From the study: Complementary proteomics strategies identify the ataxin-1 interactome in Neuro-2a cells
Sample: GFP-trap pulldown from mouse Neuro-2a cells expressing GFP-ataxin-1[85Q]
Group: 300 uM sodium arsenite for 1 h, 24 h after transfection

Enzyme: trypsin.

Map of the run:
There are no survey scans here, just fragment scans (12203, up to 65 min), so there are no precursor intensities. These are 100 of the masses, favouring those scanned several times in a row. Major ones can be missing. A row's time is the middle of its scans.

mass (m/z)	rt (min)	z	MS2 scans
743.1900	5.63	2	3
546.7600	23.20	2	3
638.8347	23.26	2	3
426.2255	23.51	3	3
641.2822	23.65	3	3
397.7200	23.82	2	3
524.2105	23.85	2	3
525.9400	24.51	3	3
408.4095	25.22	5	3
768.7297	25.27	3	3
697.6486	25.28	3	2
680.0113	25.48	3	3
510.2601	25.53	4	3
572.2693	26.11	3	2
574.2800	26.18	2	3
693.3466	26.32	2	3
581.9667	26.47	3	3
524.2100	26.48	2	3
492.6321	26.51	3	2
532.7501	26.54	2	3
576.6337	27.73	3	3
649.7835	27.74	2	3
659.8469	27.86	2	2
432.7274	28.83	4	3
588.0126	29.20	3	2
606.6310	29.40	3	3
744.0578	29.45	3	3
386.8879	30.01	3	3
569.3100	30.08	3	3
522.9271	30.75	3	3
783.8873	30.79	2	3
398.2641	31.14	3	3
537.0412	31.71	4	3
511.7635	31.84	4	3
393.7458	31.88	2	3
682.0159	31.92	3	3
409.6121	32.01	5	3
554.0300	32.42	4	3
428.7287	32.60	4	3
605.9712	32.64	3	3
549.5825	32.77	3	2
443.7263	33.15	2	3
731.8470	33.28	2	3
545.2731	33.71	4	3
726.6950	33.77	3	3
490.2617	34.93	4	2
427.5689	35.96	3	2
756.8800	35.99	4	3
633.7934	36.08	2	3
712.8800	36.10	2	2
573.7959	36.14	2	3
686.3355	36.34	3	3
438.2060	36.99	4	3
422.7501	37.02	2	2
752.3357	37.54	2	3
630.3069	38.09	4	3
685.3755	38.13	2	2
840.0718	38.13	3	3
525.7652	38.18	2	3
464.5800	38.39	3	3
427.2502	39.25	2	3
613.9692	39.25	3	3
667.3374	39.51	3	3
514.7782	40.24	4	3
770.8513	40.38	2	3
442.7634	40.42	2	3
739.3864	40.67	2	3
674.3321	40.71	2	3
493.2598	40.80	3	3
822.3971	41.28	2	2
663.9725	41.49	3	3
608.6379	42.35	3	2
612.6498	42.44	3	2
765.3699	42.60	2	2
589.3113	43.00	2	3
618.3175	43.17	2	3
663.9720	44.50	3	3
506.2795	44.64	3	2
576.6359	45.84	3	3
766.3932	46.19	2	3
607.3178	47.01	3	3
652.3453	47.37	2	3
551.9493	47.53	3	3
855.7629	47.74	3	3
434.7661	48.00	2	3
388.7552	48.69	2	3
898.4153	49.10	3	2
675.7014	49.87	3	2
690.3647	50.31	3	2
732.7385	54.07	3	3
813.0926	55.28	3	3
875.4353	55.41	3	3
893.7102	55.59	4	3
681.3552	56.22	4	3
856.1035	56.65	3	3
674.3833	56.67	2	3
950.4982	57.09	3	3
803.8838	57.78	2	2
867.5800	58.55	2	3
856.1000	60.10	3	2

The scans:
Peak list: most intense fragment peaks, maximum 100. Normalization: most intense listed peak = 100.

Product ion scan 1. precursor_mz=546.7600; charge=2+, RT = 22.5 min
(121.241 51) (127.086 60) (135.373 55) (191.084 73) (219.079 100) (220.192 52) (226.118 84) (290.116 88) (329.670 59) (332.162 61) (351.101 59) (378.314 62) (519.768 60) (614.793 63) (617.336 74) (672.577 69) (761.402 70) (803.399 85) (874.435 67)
Leading candidate: M[+15.9949]AAADSVQQR 90%
Peaks accounted for:
617.34  y5
803.40  y7
874.44  y8
219.08  b2
290.12  b3
226.12  b3-64
191.08  a2

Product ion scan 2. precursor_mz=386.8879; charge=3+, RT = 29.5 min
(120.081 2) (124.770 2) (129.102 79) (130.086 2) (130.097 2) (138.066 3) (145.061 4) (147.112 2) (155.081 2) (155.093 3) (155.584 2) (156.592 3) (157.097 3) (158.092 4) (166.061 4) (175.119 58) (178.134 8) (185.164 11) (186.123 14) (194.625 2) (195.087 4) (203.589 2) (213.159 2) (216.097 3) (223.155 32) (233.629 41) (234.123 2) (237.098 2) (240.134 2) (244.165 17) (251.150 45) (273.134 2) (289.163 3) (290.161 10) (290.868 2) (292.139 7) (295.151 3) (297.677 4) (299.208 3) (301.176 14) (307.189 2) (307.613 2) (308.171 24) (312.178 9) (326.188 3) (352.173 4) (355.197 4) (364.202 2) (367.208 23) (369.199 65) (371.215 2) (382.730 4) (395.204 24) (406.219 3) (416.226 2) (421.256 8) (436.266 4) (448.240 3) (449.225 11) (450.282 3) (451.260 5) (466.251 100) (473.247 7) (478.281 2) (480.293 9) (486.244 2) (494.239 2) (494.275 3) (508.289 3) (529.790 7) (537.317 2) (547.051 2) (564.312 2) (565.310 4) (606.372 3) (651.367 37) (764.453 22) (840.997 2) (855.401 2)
Leading candidate: SGLHLGKPGHR 99%
Peaks accounted for:
175.12  y1
312.18  y2
156.59  y2^2
369.20  y3
466.25  y4
233.63  y4^2
297.68  y5^2
651.37  y6
326.19  y6^2
764.45  y7
382.73  y7^2
451.26  y8^2
301.18  y8^3
145.06  b2
395.20  b4
508.29  b5
565.31  b6
158.09  y1-17
295.15  y2-17
352.17  y3-17
448.24  y4-18
449.23  y4-17
289.16  y5-17^2
240.13  b3-18
367.21  a4
480.29  a5
537.32  a6
155.08  PG internal
186.12  GK internal
195.09  GH internal
223.16  LH-28 internal
251.15  LH internal
292.14  PGH internal
299.21  LGK internal
308.17  GLH internal
421.26  GLHL internal
436.27  HLGK internal

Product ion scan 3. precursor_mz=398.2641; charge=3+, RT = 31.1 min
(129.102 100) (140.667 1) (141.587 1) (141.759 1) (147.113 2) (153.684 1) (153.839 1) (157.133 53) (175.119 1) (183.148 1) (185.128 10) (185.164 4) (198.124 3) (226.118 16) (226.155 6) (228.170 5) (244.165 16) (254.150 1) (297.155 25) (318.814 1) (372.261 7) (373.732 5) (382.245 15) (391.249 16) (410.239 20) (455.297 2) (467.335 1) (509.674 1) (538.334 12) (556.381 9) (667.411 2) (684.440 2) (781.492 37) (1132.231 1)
Leading candidate: ALVKPQAIKPK 99%
Peaks accounted for:
147.11  y1
244.17  y2
372.26  y3
556.38  y5
684.44  y6
781.49  y7
391.25  y7^2
455.30  y8^2
185.13  b2
129.10  y1-18
226.16  y2-18
467.34  y4-18
667.41  y6-17
157.13  a2
198.12  PQ-28 internal
226.12  PQ internal
228.17  VK internal
297.16  PQA internal
410.24  PQAI internal
538.33  PQAIK internal

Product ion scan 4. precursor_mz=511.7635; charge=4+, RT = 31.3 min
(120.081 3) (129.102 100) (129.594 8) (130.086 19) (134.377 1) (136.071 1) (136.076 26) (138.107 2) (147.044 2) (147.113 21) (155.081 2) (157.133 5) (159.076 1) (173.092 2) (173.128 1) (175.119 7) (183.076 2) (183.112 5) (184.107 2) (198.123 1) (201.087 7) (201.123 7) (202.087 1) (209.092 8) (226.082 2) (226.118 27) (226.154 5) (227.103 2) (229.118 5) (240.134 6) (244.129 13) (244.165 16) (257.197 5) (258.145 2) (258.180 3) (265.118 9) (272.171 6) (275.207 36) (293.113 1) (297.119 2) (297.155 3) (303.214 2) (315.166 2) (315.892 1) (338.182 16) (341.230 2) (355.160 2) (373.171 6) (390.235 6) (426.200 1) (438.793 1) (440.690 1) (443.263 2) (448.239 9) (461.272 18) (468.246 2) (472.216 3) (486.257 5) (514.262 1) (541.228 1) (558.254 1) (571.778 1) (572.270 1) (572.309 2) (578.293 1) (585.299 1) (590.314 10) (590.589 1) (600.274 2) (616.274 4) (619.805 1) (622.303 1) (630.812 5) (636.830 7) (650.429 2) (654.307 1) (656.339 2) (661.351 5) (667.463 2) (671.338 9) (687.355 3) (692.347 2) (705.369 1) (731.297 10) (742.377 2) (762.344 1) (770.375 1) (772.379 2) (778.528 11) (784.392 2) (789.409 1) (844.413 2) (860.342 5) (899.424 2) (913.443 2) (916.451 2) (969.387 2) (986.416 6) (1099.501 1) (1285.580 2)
Leading candidate: [-17.0265]-QQTPPGLCPLAGNSVHADKK 90%
Peaks accounted for:
147.11  y1
275.21  y2
138.11  y2^2
390.24  y3
461.27  y4
129.10  y1-18
130.09  y1-17
257.20  y2-18
258.18  y2-17
129.59  y2-17^2
443.26  y4-18
315.17  ADK internal

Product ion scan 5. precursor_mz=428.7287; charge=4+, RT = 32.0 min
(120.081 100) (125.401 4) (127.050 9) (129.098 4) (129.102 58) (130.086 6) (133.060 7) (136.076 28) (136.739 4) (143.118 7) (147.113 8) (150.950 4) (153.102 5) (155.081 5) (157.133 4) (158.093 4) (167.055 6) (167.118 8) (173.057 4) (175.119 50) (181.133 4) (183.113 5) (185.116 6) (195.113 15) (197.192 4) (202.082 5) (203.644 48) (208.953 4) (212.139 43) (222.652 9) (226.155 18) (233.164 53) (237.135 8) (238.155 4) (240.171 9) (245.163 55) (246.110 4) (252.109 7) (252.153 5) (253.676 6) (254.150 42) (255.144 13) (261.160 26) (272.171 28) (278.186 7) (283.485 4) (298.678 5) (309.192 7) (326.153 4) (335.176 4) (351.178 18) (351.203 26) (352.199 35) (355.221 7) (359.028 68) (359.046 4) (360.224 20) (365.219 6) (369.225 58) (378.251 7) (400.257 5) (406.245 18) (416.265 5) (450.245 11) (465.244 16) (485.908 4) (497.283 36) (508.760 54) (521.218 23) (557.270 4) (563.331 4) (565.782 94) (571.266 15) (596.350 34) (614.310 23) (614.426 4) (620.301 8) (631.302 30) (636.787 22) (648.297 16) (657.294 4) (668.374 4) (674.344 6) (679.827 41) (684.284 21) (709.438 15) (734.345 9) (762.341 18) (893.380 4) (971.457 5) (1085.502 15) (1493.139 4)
Leading candidate: KKPPMNSMR[+28.0313]GGMPPR 85%; or something else 15%
Peaks accounted for:
175.12  y1
272.17  y2
369.23  y3
185.12  y3^2
614.31  y6
465.24  y8^2
508.76  y9^2
565.78  y10^2
631.30  y11^2
679.83  y12^2
485.91  y13^3
129.10  b2^2
226.16  b4^2
158.09  y1-17
255.14  y2-17
352.20  y3-17
557.27  y10-17^2
240.17  b2-17
326.15  PPM internal

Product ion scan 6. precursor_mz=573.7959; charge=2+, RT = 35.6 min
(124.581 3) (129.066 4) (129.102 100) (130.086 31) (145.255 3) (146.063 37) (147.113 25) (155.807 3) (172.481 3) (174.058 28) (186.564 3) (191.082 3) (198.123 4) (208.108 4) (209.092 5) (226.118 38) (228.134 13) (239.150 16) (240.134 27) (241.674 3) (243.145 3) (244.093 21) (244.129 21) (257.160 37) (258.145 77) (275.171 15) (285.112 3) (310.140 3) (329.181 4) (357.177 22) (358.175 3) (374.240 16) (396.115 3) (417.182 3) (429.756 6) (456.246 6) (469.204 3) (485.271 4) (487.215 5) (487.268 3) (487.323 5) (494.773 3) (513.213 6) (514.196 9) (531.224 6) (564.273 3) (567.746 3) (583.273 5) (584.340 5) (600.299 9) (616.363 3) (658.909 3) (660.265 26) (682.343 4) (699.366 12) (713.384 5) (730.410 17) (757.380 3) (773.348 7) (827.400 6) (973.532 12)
Leading candidate: [+42.0106]-MDKNELVQK 99%
Peaks accounted for:
147.11  y1
275.17  y2
374.24  y3
487.32  y4
616.36  y5
730.41  y6
429.76  y7^2
973.53  y8
487.27  y8^2
174.06  b1
417.18  b3
531.22  b4
660.27  b5
773.35  b6
129.10  y1-18
130.09  y1-17
257.16  y2-18
258.15  y2-17
713.38  y6-17
513.21  b4-18
514.20  b4-17
146.06  a1
228.13  VQ internal
243.15  KN internal
244.09  NE internal
244.13  DK internal
357.18  NEL internal
358.18  DKN internal
456.25  NELV internal
485.27  KNEL internal
487.22  DKNE internal

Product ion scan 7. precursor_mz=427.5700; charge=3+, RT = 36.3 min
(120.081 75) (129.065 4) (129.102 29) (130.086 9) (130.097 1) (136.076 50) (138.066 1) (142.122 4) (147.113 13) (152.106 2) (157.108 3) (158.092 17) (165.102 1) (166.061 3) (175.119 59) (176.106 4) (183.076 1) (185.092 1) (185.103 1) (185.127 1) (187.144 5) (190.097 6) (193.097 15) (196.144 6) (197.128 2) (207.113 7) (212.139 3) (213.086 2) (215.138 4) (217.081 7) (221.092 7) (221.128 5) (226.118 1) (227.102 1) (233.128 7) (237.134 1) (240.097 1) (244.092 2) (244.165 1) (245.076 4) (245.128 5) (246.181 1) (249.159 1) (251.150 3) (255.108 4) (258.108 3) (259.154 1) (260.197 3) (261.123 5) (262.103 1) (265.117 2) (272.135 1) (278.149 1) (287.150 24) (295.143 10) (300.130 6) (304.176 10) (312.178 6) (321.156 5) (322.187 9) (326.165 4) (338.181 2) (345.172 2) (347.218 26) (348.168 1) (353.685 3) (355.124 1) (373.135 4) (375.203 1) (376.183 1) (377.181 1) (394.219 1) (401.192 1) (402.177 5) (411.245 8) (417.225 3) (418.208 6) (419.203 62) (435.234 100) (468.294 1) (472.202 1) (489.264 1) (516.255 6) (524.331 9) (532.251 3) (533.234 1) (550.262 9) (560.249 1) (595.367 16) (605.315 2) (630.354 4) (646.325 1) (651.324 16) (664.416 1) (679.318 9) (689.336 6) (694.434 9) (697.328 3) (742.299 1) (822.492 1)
Leading candidate: LTDEQVALVHR 99%
Peaks accounted for:
175.12  y1
312.18  y2
411.25  y3
524.33  y4
595.37  y5
694.43  y6
822.49  y7
215.14  b2
157.11  y1-18
158.09  y1-17
394.22  y3-17
197.13  b2-18
187.14  a2

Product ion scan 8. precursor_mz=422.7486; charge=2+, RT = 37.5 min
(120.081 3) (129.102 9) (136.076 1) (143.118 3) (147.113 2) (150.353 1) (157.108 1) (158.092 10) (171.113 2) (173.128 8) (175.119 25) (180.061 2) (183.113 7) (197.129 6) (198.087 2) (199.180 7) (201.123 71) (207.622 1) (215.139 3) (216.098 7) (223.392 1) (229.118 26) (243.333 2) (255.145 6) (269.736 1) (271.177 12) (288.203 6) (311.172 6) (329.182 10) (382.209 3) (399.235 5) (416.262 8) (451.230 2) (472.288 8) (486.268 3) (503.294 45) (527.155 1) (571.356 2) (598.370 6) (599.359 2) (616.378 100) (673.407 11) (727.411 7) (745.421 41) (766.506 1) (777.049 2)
Leading candidate: VELSQLR 99%
Peaks accounted for:
175.12  y1
288.20  y2
416.26  y3
503.29  y4
616.38  y5
745.42  y6
229.12  b2
157.11  y1-18
158.09  y1-17
271.18  y2-17
399.24  y3-17
486.27  y4-17
598.37  y5-18
727.41  y6-18
201.12  a2
198.09  SQ-18 internal
216.10  SQ internal
311.17  LSQ-18 internal
329.18  LSQ internal

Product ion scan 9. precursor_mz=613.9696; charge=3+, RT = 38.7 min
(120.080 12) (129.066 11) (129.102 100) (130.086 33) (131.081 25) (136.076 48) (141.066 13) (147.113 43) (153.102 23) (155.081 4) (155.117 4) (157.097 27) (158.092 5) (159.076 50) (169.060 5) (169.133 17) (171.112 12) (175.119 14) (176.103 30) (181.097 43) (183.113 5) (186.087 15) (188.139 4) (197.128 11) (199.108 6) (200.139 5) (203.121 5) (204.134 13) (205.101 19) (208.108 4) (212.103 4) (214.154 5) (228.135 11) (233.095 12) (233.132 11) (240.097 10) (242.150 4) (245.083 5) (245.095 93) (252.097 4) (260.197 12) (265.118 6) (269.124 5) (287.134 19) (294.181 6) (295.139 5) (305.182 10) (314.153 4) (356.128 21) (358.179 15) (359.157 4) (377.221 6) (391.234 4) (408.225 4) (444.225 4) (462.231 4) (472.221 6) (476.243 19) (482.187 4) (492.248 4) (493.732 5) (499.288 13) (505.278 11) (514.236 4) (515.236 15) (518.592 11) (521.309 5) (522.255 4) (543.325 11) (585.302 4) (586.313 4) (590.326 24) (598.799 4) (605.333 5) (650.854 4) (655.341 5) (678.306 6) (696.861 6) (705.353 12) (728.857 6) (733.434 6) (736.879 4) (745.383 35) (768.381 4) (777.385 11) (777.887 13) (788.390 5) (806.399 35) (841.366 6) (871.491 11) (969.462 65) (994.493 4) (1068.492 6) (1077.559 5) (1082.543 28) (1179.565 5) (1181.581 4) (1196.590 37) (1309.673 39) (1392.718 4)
Leading candidate: TGQPM[+15.9949]INLYTDRETGK 99%
Peaks accounted for:
147.11  y1
204.13  y2
305.18  y3
590.33  y5
705.35  y6
806.40  y7
969.46  y8
1082.54  y9
1196.59  y10
598.80  y10^2
1309.67  y11
655.34  y11^2
728.86  y12^2
777.39  y13^2
518.59  y13^3
159.08  b2
287.13  b3
129.10  y1-18
130.09  y1-17
788.39  y7-18
1179.57  y10-17
1392.72  y12-64
696.86  y12-64^2
745.38  y13-64^2
768.38  y13-18^2
141.07  b2-18
269.12  b3-18
131.08  a2
358.18  PM[+15.9949]I internal
472.22  PM[+15.9949]IN internal
492.25  NLYT internal
585.30  PM[+15.9949]INL internal
136.08  Y immonium
777.89  y13^2+i

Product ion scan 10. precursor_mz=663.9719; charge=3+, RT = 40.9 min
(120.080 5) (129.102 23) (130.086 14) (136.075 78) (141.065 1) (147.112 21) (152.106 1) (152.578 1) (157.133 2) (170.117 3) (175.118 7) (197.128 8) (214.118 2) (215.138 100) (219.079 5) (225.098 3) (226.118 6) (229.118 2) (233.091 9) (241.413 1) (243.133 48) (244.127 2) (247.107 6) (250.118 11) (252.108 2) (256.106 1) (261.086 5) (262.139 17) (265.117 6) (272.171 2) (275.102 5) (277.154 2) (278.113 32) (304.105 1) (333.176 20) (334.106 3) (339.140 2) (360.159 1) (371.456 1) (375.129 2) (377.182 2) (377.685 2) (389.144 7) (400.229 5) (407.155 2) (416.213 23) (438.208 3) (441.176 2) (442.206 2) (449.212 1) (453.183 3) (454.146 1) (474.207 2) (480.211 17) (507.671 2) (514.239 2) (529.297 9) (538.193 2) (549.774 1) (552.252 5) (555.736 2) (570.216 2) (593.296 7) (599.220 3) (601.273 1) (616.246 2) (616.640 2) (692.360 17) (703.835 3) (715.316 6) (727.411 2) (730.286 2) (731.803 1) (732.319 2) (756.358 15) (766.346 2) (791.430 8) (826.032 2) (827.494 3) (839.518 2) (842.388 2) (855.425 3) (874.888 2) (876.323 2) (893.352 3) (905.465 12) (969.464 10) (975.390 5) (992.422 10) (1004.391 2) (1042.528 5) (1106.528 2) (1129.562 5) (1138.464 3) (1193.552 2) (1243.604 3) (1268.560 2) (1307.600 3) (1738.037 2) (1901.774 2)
Leading candidate: LEYNYNSHNVYIM[+15.9949]ADK 99%
Peaks accounted for:
147.11  y1
262.14  y2
333.18  y3
480.21  y4
593.30  y5
756.36  y6
855.43  y7
969.46  y8
1106.53  y9
1193.55  y10
1307.60  y11
243.13  b2
129.10  y1-18
130.09  y1-17
244.13  y2-18
416.21  y4-64
529.30  y5-64
692.36  y6-64
791.43  y7-64
905.47  y8-64
1042.53  y9-64
1129.56  y10-64
1243.60  y11-64
215.14  a2
214.12  NV internal
219.08  M[+15.9949]A internal
225.10  SH internal
250.12  YN-28 internal
252.11  HN internal
277.15  YI internal
278.11  YN internal
334.11  M[+15.9949]AD internal
339.14  NSH internal
377.18  NVY internal
389.14  EYN-18 internal
407.16  EYN internal
438.21  SHNV internal
441.18  YNY internal
453.18  NSHN internal
514.24  HNVY internal
570.22  EYNY internal
136.08  Y immonium

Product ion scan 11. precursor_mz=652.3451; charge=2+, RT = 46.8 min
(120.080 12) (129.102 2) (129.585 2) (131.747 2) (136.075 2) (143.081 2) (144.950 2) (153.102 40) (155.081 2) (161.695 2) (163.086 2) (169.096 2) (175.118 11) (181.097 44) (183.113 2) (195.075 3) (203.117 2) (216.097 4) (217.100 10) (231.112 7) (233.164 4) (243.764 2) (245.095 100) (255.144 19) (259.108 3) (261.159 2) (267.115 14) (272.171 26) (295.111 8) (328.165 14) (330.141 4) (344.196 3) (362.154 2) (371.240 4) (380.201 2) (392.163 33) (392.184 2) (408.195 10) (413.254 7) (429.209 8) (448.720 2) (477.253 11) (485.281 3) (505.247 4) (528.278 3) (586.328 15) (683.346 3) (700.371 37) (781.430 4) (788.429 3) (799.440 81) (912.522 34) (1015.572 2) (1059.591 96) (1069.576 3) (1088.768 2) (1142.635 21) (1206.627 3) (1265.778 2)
Leading candidate: PM[+15.9949]FIVNTNVPR 99%
Peaks accounted for:
175.12  y1
272.17  y2
371.24  y3
485.28  y4
586.33  y5
700.37  y6
799.44  y7
912.52  y8
1059.59  y9
1206.63  y10
245.10  b2
392.16  b3
505.25  b4
255.14  y2-17
683.35  y6-17
781.43  y7-18
1142.64  y10-64
181.10  b2-64
328.17  b3-64
217.10  a2
477.25  a4
216.10  NT internal
233.16  FI-28 internal
261.16  FI internal
267.12  M[+15.9949]F-28 internal
295.11  M[+15.9949]F internal
330.14  NTN internal
408.20  M[+15.9949]FI internal
429.21  VNTN internal
120.08  F immonium

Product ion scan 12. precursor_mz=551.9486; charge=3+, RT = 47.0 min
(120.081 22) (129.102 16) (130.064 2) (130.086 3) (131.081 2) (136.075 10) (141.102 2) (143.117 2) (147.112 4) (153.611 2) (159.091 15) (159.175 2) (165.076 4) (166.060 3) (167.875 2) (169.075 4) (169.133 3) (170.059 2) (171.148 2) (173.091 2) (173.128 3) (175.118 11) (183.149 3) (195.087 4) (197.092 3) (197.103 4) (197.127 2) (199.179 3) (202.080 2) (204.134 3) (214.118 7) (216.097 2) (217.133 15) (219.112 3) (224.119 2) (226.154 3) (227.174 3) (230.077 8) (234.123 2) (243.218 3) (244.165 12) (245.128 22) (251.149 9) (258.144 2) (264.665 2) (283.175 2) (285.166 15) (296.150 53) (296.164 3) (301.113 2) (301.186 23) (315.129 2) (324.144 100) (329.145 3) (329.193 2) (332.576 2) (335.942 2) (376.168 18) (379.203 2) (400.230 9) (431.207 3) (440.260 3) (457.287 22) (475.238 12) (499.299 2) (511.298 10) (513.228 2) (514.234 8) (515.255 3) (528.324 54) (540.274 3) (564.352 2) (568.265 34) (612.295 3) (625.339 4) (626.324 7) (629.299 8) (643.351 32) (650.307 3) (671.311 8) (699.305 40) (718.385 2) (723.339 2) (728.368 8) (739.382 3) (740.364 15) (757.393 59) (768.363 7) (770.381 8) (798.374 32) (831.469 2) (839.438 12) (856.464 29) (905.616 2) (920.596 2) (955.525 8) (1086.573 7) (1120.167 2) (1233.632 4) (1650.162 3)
Leading candidate: HWPFMVVNDAGRPK 99%
Peaks accounted for:
147.11  y1
244.17  y2
457.29  y4
528.32  y5
264.67  y5^2
643.35  y6
757.39  y7
379.20  y7^2
856.46  y8
955.53  y9
1086.57  y10
1233.63  y11
324.14  b2
568.27  b4
699.31  b5
798.37  b6
129.10  y1-18
130.09  y1-17
226.15  y2-18
440.26  y4-17
511.30  y5-17
625.34  y6-18
626.32  y6-17
739.38  y7-18
740.36  y7-17
839.44  y8-17
296.15  a2
540.27  a4
671.31  a5
770.38  a6
202.08  ND-28 internal
214.12  VN internal
217.13  PF-28 internal
230.08  ND internal
245.13  PF internal
285.17  AGR internal
301.11  NDA internal
329.15  VND internal
376.17  PFM internal
431.21  WPF internal
475.24  PFMV internal
120.08  F immonium
159.09  W immonium

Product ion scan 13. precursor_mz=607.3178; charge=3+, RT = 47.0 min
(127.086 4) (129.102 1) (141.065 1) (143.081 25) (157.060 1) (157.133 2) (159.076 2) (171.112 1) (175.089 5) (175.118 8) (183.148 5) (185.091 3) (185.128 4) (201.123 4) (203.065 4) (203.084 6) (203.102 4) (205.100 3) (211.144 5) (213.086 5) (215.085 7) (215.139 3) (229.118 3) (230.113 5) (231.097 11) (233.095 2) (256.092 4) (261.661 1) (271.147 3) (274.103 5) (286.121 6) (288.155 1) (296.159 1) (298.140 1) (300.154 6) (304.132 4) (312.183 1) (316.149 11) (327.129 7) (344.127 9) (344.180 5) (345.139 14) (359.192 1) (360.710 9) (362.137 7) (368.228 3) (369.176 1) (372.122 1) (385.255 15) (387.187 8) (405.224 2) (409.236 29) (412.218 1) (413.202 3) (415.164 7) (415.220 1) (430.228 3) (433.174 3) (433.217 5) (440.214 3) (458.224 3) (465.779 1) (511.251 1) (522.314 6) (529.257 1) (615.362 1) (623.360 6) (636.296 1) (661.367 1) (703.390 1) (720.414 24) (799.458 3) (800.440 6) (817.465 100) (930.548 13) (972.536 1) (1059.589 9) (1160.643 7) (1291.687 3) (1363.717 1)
Leading candidate: AASDIAMTELPPTHPIR 99%
Peaks accounted for:
175.12  y1
385.26  y3
522.31  y4
261.66  y4^2
623.36  y5
312.18  y5^2
720.41  y6
360.71  y6^2
817.47  y7
409.24  y7^2
930.55  y8
465.78  y8^2
1059.59  y9
1160.64  y10
1291.69  y11
143.08  b2
230.11  b3
345.14  b4
458.22  b5
529.26  b6
368.23  y3-17
703.39  y6-17
799.46  y7-18
800.44  y7-17
327.13  b4-18
440.21  b5-18
511.25  b6-18
430.23  a5
141.07  AS-18 internal
157.13  IA-28 internal
159.08  AS internal
175.09  AM-28 internal
183.15  LP-28 internal
185.13  IA internal
201.12  DI-28 internal
203.07  SD internal
203.08  AM internal
203.10  TE-28 internal
205.10  MT-28 internal
211.14  LP internal
213.09  TE-18 internal
215.09  MT-18 internal
229.12  DI internal
231.10  TE internal
233.10  MT internal
256.09  ASD-18 internal
274.10  ASD internal
286.12  AMT-18 internal
296.16  PPT internal
298.14  SDI-18 internal
300.15  DIA internal
304.13  AMT internal
316.15  SDI internal
344.13  MTE-18 internal
344.18  TEL internal
362.14  MTE internal
387.19  ASDI internal
433.17  AMTE internal
433.22  PPTH internal

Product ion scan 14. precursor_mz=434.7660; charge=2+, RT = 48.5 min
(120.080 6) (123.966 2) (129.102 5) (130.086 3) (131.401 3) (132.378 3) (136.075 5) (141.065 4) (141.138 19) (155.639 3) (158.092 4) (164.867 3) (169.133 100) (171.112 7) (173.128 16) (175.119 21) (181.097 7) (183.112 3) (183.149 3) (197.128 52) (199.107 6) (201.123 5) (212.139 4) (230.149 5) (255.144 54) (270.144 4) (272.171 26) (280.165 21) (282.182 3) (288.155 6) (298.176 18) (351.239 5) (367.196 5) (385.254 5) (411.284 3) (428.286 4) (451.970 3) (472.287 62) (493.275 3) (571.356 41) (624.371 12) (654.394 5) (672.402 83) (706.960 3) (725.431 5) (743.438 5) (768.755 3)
Leading candidate: LSPVISPR 90%
Peaks accounted for:
175.12  y1
272.17  y2
472.29  y4
571.36  y5
201.12  b2
298.18  b3
158.09  y1-17
255.14  y2-17
183.11  b2-18
280.17  b3-18
173.13  a2
169.13  PV-28 internal
197.13  PV internal

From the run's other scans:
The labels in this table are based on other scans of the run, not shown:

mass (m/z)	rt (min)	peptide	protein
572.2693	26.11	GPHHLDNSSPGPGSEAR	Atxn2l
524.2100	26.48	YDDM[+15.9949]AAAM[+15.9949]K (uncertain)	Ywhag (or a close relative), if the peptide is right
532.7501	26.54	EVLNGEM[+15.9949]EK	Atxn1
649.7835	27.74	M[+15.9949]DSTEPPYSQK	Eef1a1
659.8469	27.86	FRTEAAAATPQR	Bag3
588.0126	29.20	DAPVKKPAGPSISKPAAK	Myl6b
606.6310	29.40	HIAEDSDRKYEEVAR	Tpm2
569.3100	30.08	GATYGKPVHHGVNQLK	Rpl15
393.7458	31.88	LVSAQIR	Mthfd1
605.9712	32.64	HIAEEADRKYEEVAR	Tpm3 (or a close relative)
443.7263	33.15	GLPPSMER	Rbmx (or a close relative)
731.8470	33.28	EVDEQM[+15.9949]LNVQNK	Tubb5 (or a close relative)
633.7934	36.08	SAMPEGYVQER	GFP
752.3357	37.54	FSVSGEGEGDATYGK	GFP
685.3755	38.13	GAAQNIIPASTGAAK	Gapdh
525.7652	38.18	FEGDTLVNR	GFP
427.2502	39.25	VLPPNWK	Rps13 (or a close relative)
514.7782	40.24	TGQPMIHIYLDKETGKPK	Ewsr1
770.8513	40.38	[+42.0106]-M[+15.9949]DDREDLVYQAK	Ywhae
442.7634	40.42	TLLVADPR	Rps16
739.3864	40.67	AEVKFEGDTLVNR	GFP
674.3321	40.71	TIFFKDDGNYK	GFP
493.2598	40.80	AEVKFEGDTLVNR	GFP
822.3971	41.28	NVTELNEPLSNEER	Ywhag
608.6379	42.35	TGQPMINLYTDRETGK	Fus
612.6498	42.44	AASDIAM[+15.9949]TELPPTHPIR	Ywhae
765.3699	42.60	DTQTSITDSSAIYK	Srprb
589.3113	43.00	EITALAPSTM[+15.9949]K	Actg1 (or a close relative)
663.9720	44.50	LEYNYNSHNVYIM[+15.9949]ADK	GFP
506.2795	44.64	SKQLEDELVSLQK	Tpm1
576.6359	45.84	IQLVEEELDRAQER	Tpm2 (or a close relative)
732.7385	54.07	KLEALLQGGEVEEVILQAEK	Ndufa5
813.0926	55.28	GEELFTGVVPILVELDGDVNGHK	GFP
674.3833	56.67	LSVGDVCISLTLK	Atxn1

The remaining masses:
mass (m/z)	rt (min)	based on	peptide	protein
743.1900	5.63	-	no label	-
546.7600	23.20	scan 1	M[+15.9949]AAADSVQQR	Srrm1
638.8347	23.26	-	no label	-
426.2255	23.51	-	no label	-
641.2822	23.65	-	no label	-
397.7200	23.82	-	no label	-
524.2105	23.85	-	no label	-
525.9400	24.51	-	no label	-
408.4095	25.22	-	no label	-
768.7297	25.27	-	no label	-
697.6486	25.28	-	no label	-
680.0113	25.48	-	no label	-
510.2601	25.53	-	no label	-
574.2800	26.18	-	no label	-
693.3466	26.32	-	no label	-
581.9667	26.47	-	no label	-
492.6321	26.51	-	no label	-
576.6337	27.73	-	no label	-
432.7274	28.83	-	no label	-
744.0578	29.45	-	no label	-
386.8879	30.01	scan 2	SGLHLGKPGHR	Atxn1
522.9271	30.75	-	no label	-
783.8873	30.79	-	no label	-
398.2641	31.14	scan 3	ALVKPQAIKPK	Rpl29
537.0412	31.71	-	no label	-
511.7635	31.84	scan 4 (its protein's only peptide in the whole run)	[-17.0265]-QQTPPGLCPLAGNSVHADKK	Rexo2 (rests on one peptide)
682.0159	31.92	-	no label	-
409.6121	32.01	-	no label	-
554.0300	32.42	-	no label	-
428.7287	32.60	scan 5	KKPPMNSMR[+28.0313]GGMPPR	Ewsr1
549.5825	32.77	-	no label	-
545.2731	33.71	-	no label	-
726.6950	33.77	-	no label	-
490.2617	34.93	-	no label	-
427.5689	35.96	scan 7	LTDEQVALVHR	Bop1
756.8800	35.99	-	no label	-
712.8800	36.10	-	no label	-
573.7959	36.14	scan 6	[+42.0106]-MDKNELVQK	Ywhaz
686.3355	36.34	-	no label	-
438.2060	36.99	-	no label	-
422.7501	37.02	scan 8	VELSQLR	Rpl35
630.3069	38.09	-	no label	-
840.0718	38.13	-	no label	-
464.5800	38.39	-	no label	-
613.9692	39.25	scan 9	TGQPM[+15.9949]INLYTDRETGK	Fus
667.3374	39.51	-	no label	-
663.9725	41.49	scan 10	LEYNYNSHNVYIM[+15.9949]ADK	GFP
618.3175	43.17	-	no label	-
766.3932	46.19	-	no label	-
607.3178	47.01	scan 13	AASDIAMTELPPTHPIR	Ywhae
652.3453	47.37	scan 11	PM[+15.9949]FIVNTNVPR	Mif
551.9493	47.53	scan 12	HWPFMVVNDAGRPK	Hspa8
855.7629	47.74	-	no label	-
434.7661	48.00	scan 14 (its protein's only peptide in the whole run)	LSPVISPR	Pde4d (rests on one peptide)
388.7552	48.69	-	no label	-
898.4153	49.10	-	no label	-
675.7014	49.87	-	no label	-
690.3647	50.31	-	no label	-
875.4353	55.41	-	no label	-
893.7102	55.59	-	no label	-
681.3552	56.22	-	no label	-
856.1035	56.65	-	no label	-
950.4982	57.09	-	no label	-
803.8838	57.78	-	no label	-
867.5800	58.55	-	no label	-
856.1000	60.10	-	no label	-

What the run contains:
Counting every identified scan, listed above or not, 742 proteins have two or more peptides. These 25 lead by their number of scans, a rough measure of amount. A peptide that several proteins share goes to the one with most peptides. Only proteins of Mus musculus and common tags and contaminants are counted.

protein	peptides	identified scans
Green fluorescent protein (GFP, P42212, Aequorea victoria)	21	92
Tropomyosin beta chain (Tpm2, P58774)	38	84
Actin, cytoplasmic 2 (Actg1, P63260)	25	79
Heat shock protein HSP 90-beta (Hsp90ab1, P11499)	42	71
Heat shock cognate 71 kDa protein (Hspa8, P63017)	35	69
14-3-3 protein epsilon (Ywhae, P62259)	26	63
Vimentin (Vim, P20152)	40	62
Elongation factor 1-alpha 1 (Eef1a1, P10126)	28	57
Tropomyosin alpha-1 chain (Tpm1, P58771)	25	55
Isoform 2 of Tropomyosin alpha-3 chain (Tpm3, P21107-2) (or a close relative)	25	55
Ataxin-1 (Atxn1, P54254)	22	54
Endoplasmic reticulum chaperone BiP (Hspa5, P20029)	35	53
14-3-3 protein zeta/delta (Ywhaz, P63101)	21	51
Elongation factor 2 (Eef2, P58252)	33	50
Tubulin beta-5 chain (Tubb5, P99024)	25	48
RNA-binding motif protein, X chromosome (Rbmx, Q9WV02)	24	48
Myosin light polypeptide 6 (Myl6, Q60605)	18	44
RNA-binding protein EWS (Ewsr1, Q61545)	10	40
Alpha-enolase (Eno1, P17182)	25	39
Polyadenylate-binding protein 1 (Pabpc1, P29341)	27	38
Trypsin (P00761, Sus scrofa), a common contaminant	14	38
Tubulin alpha-1A chain (Tuba1a, P68369) (or a close relative)	24	36
Tropomyosin alpha-4 chain (Tpm4, Q6IRU2)	22	36
Peripherin (Prph, P15331)	25	33
RNA-binding protein FUS (Fus, P56959)	13	33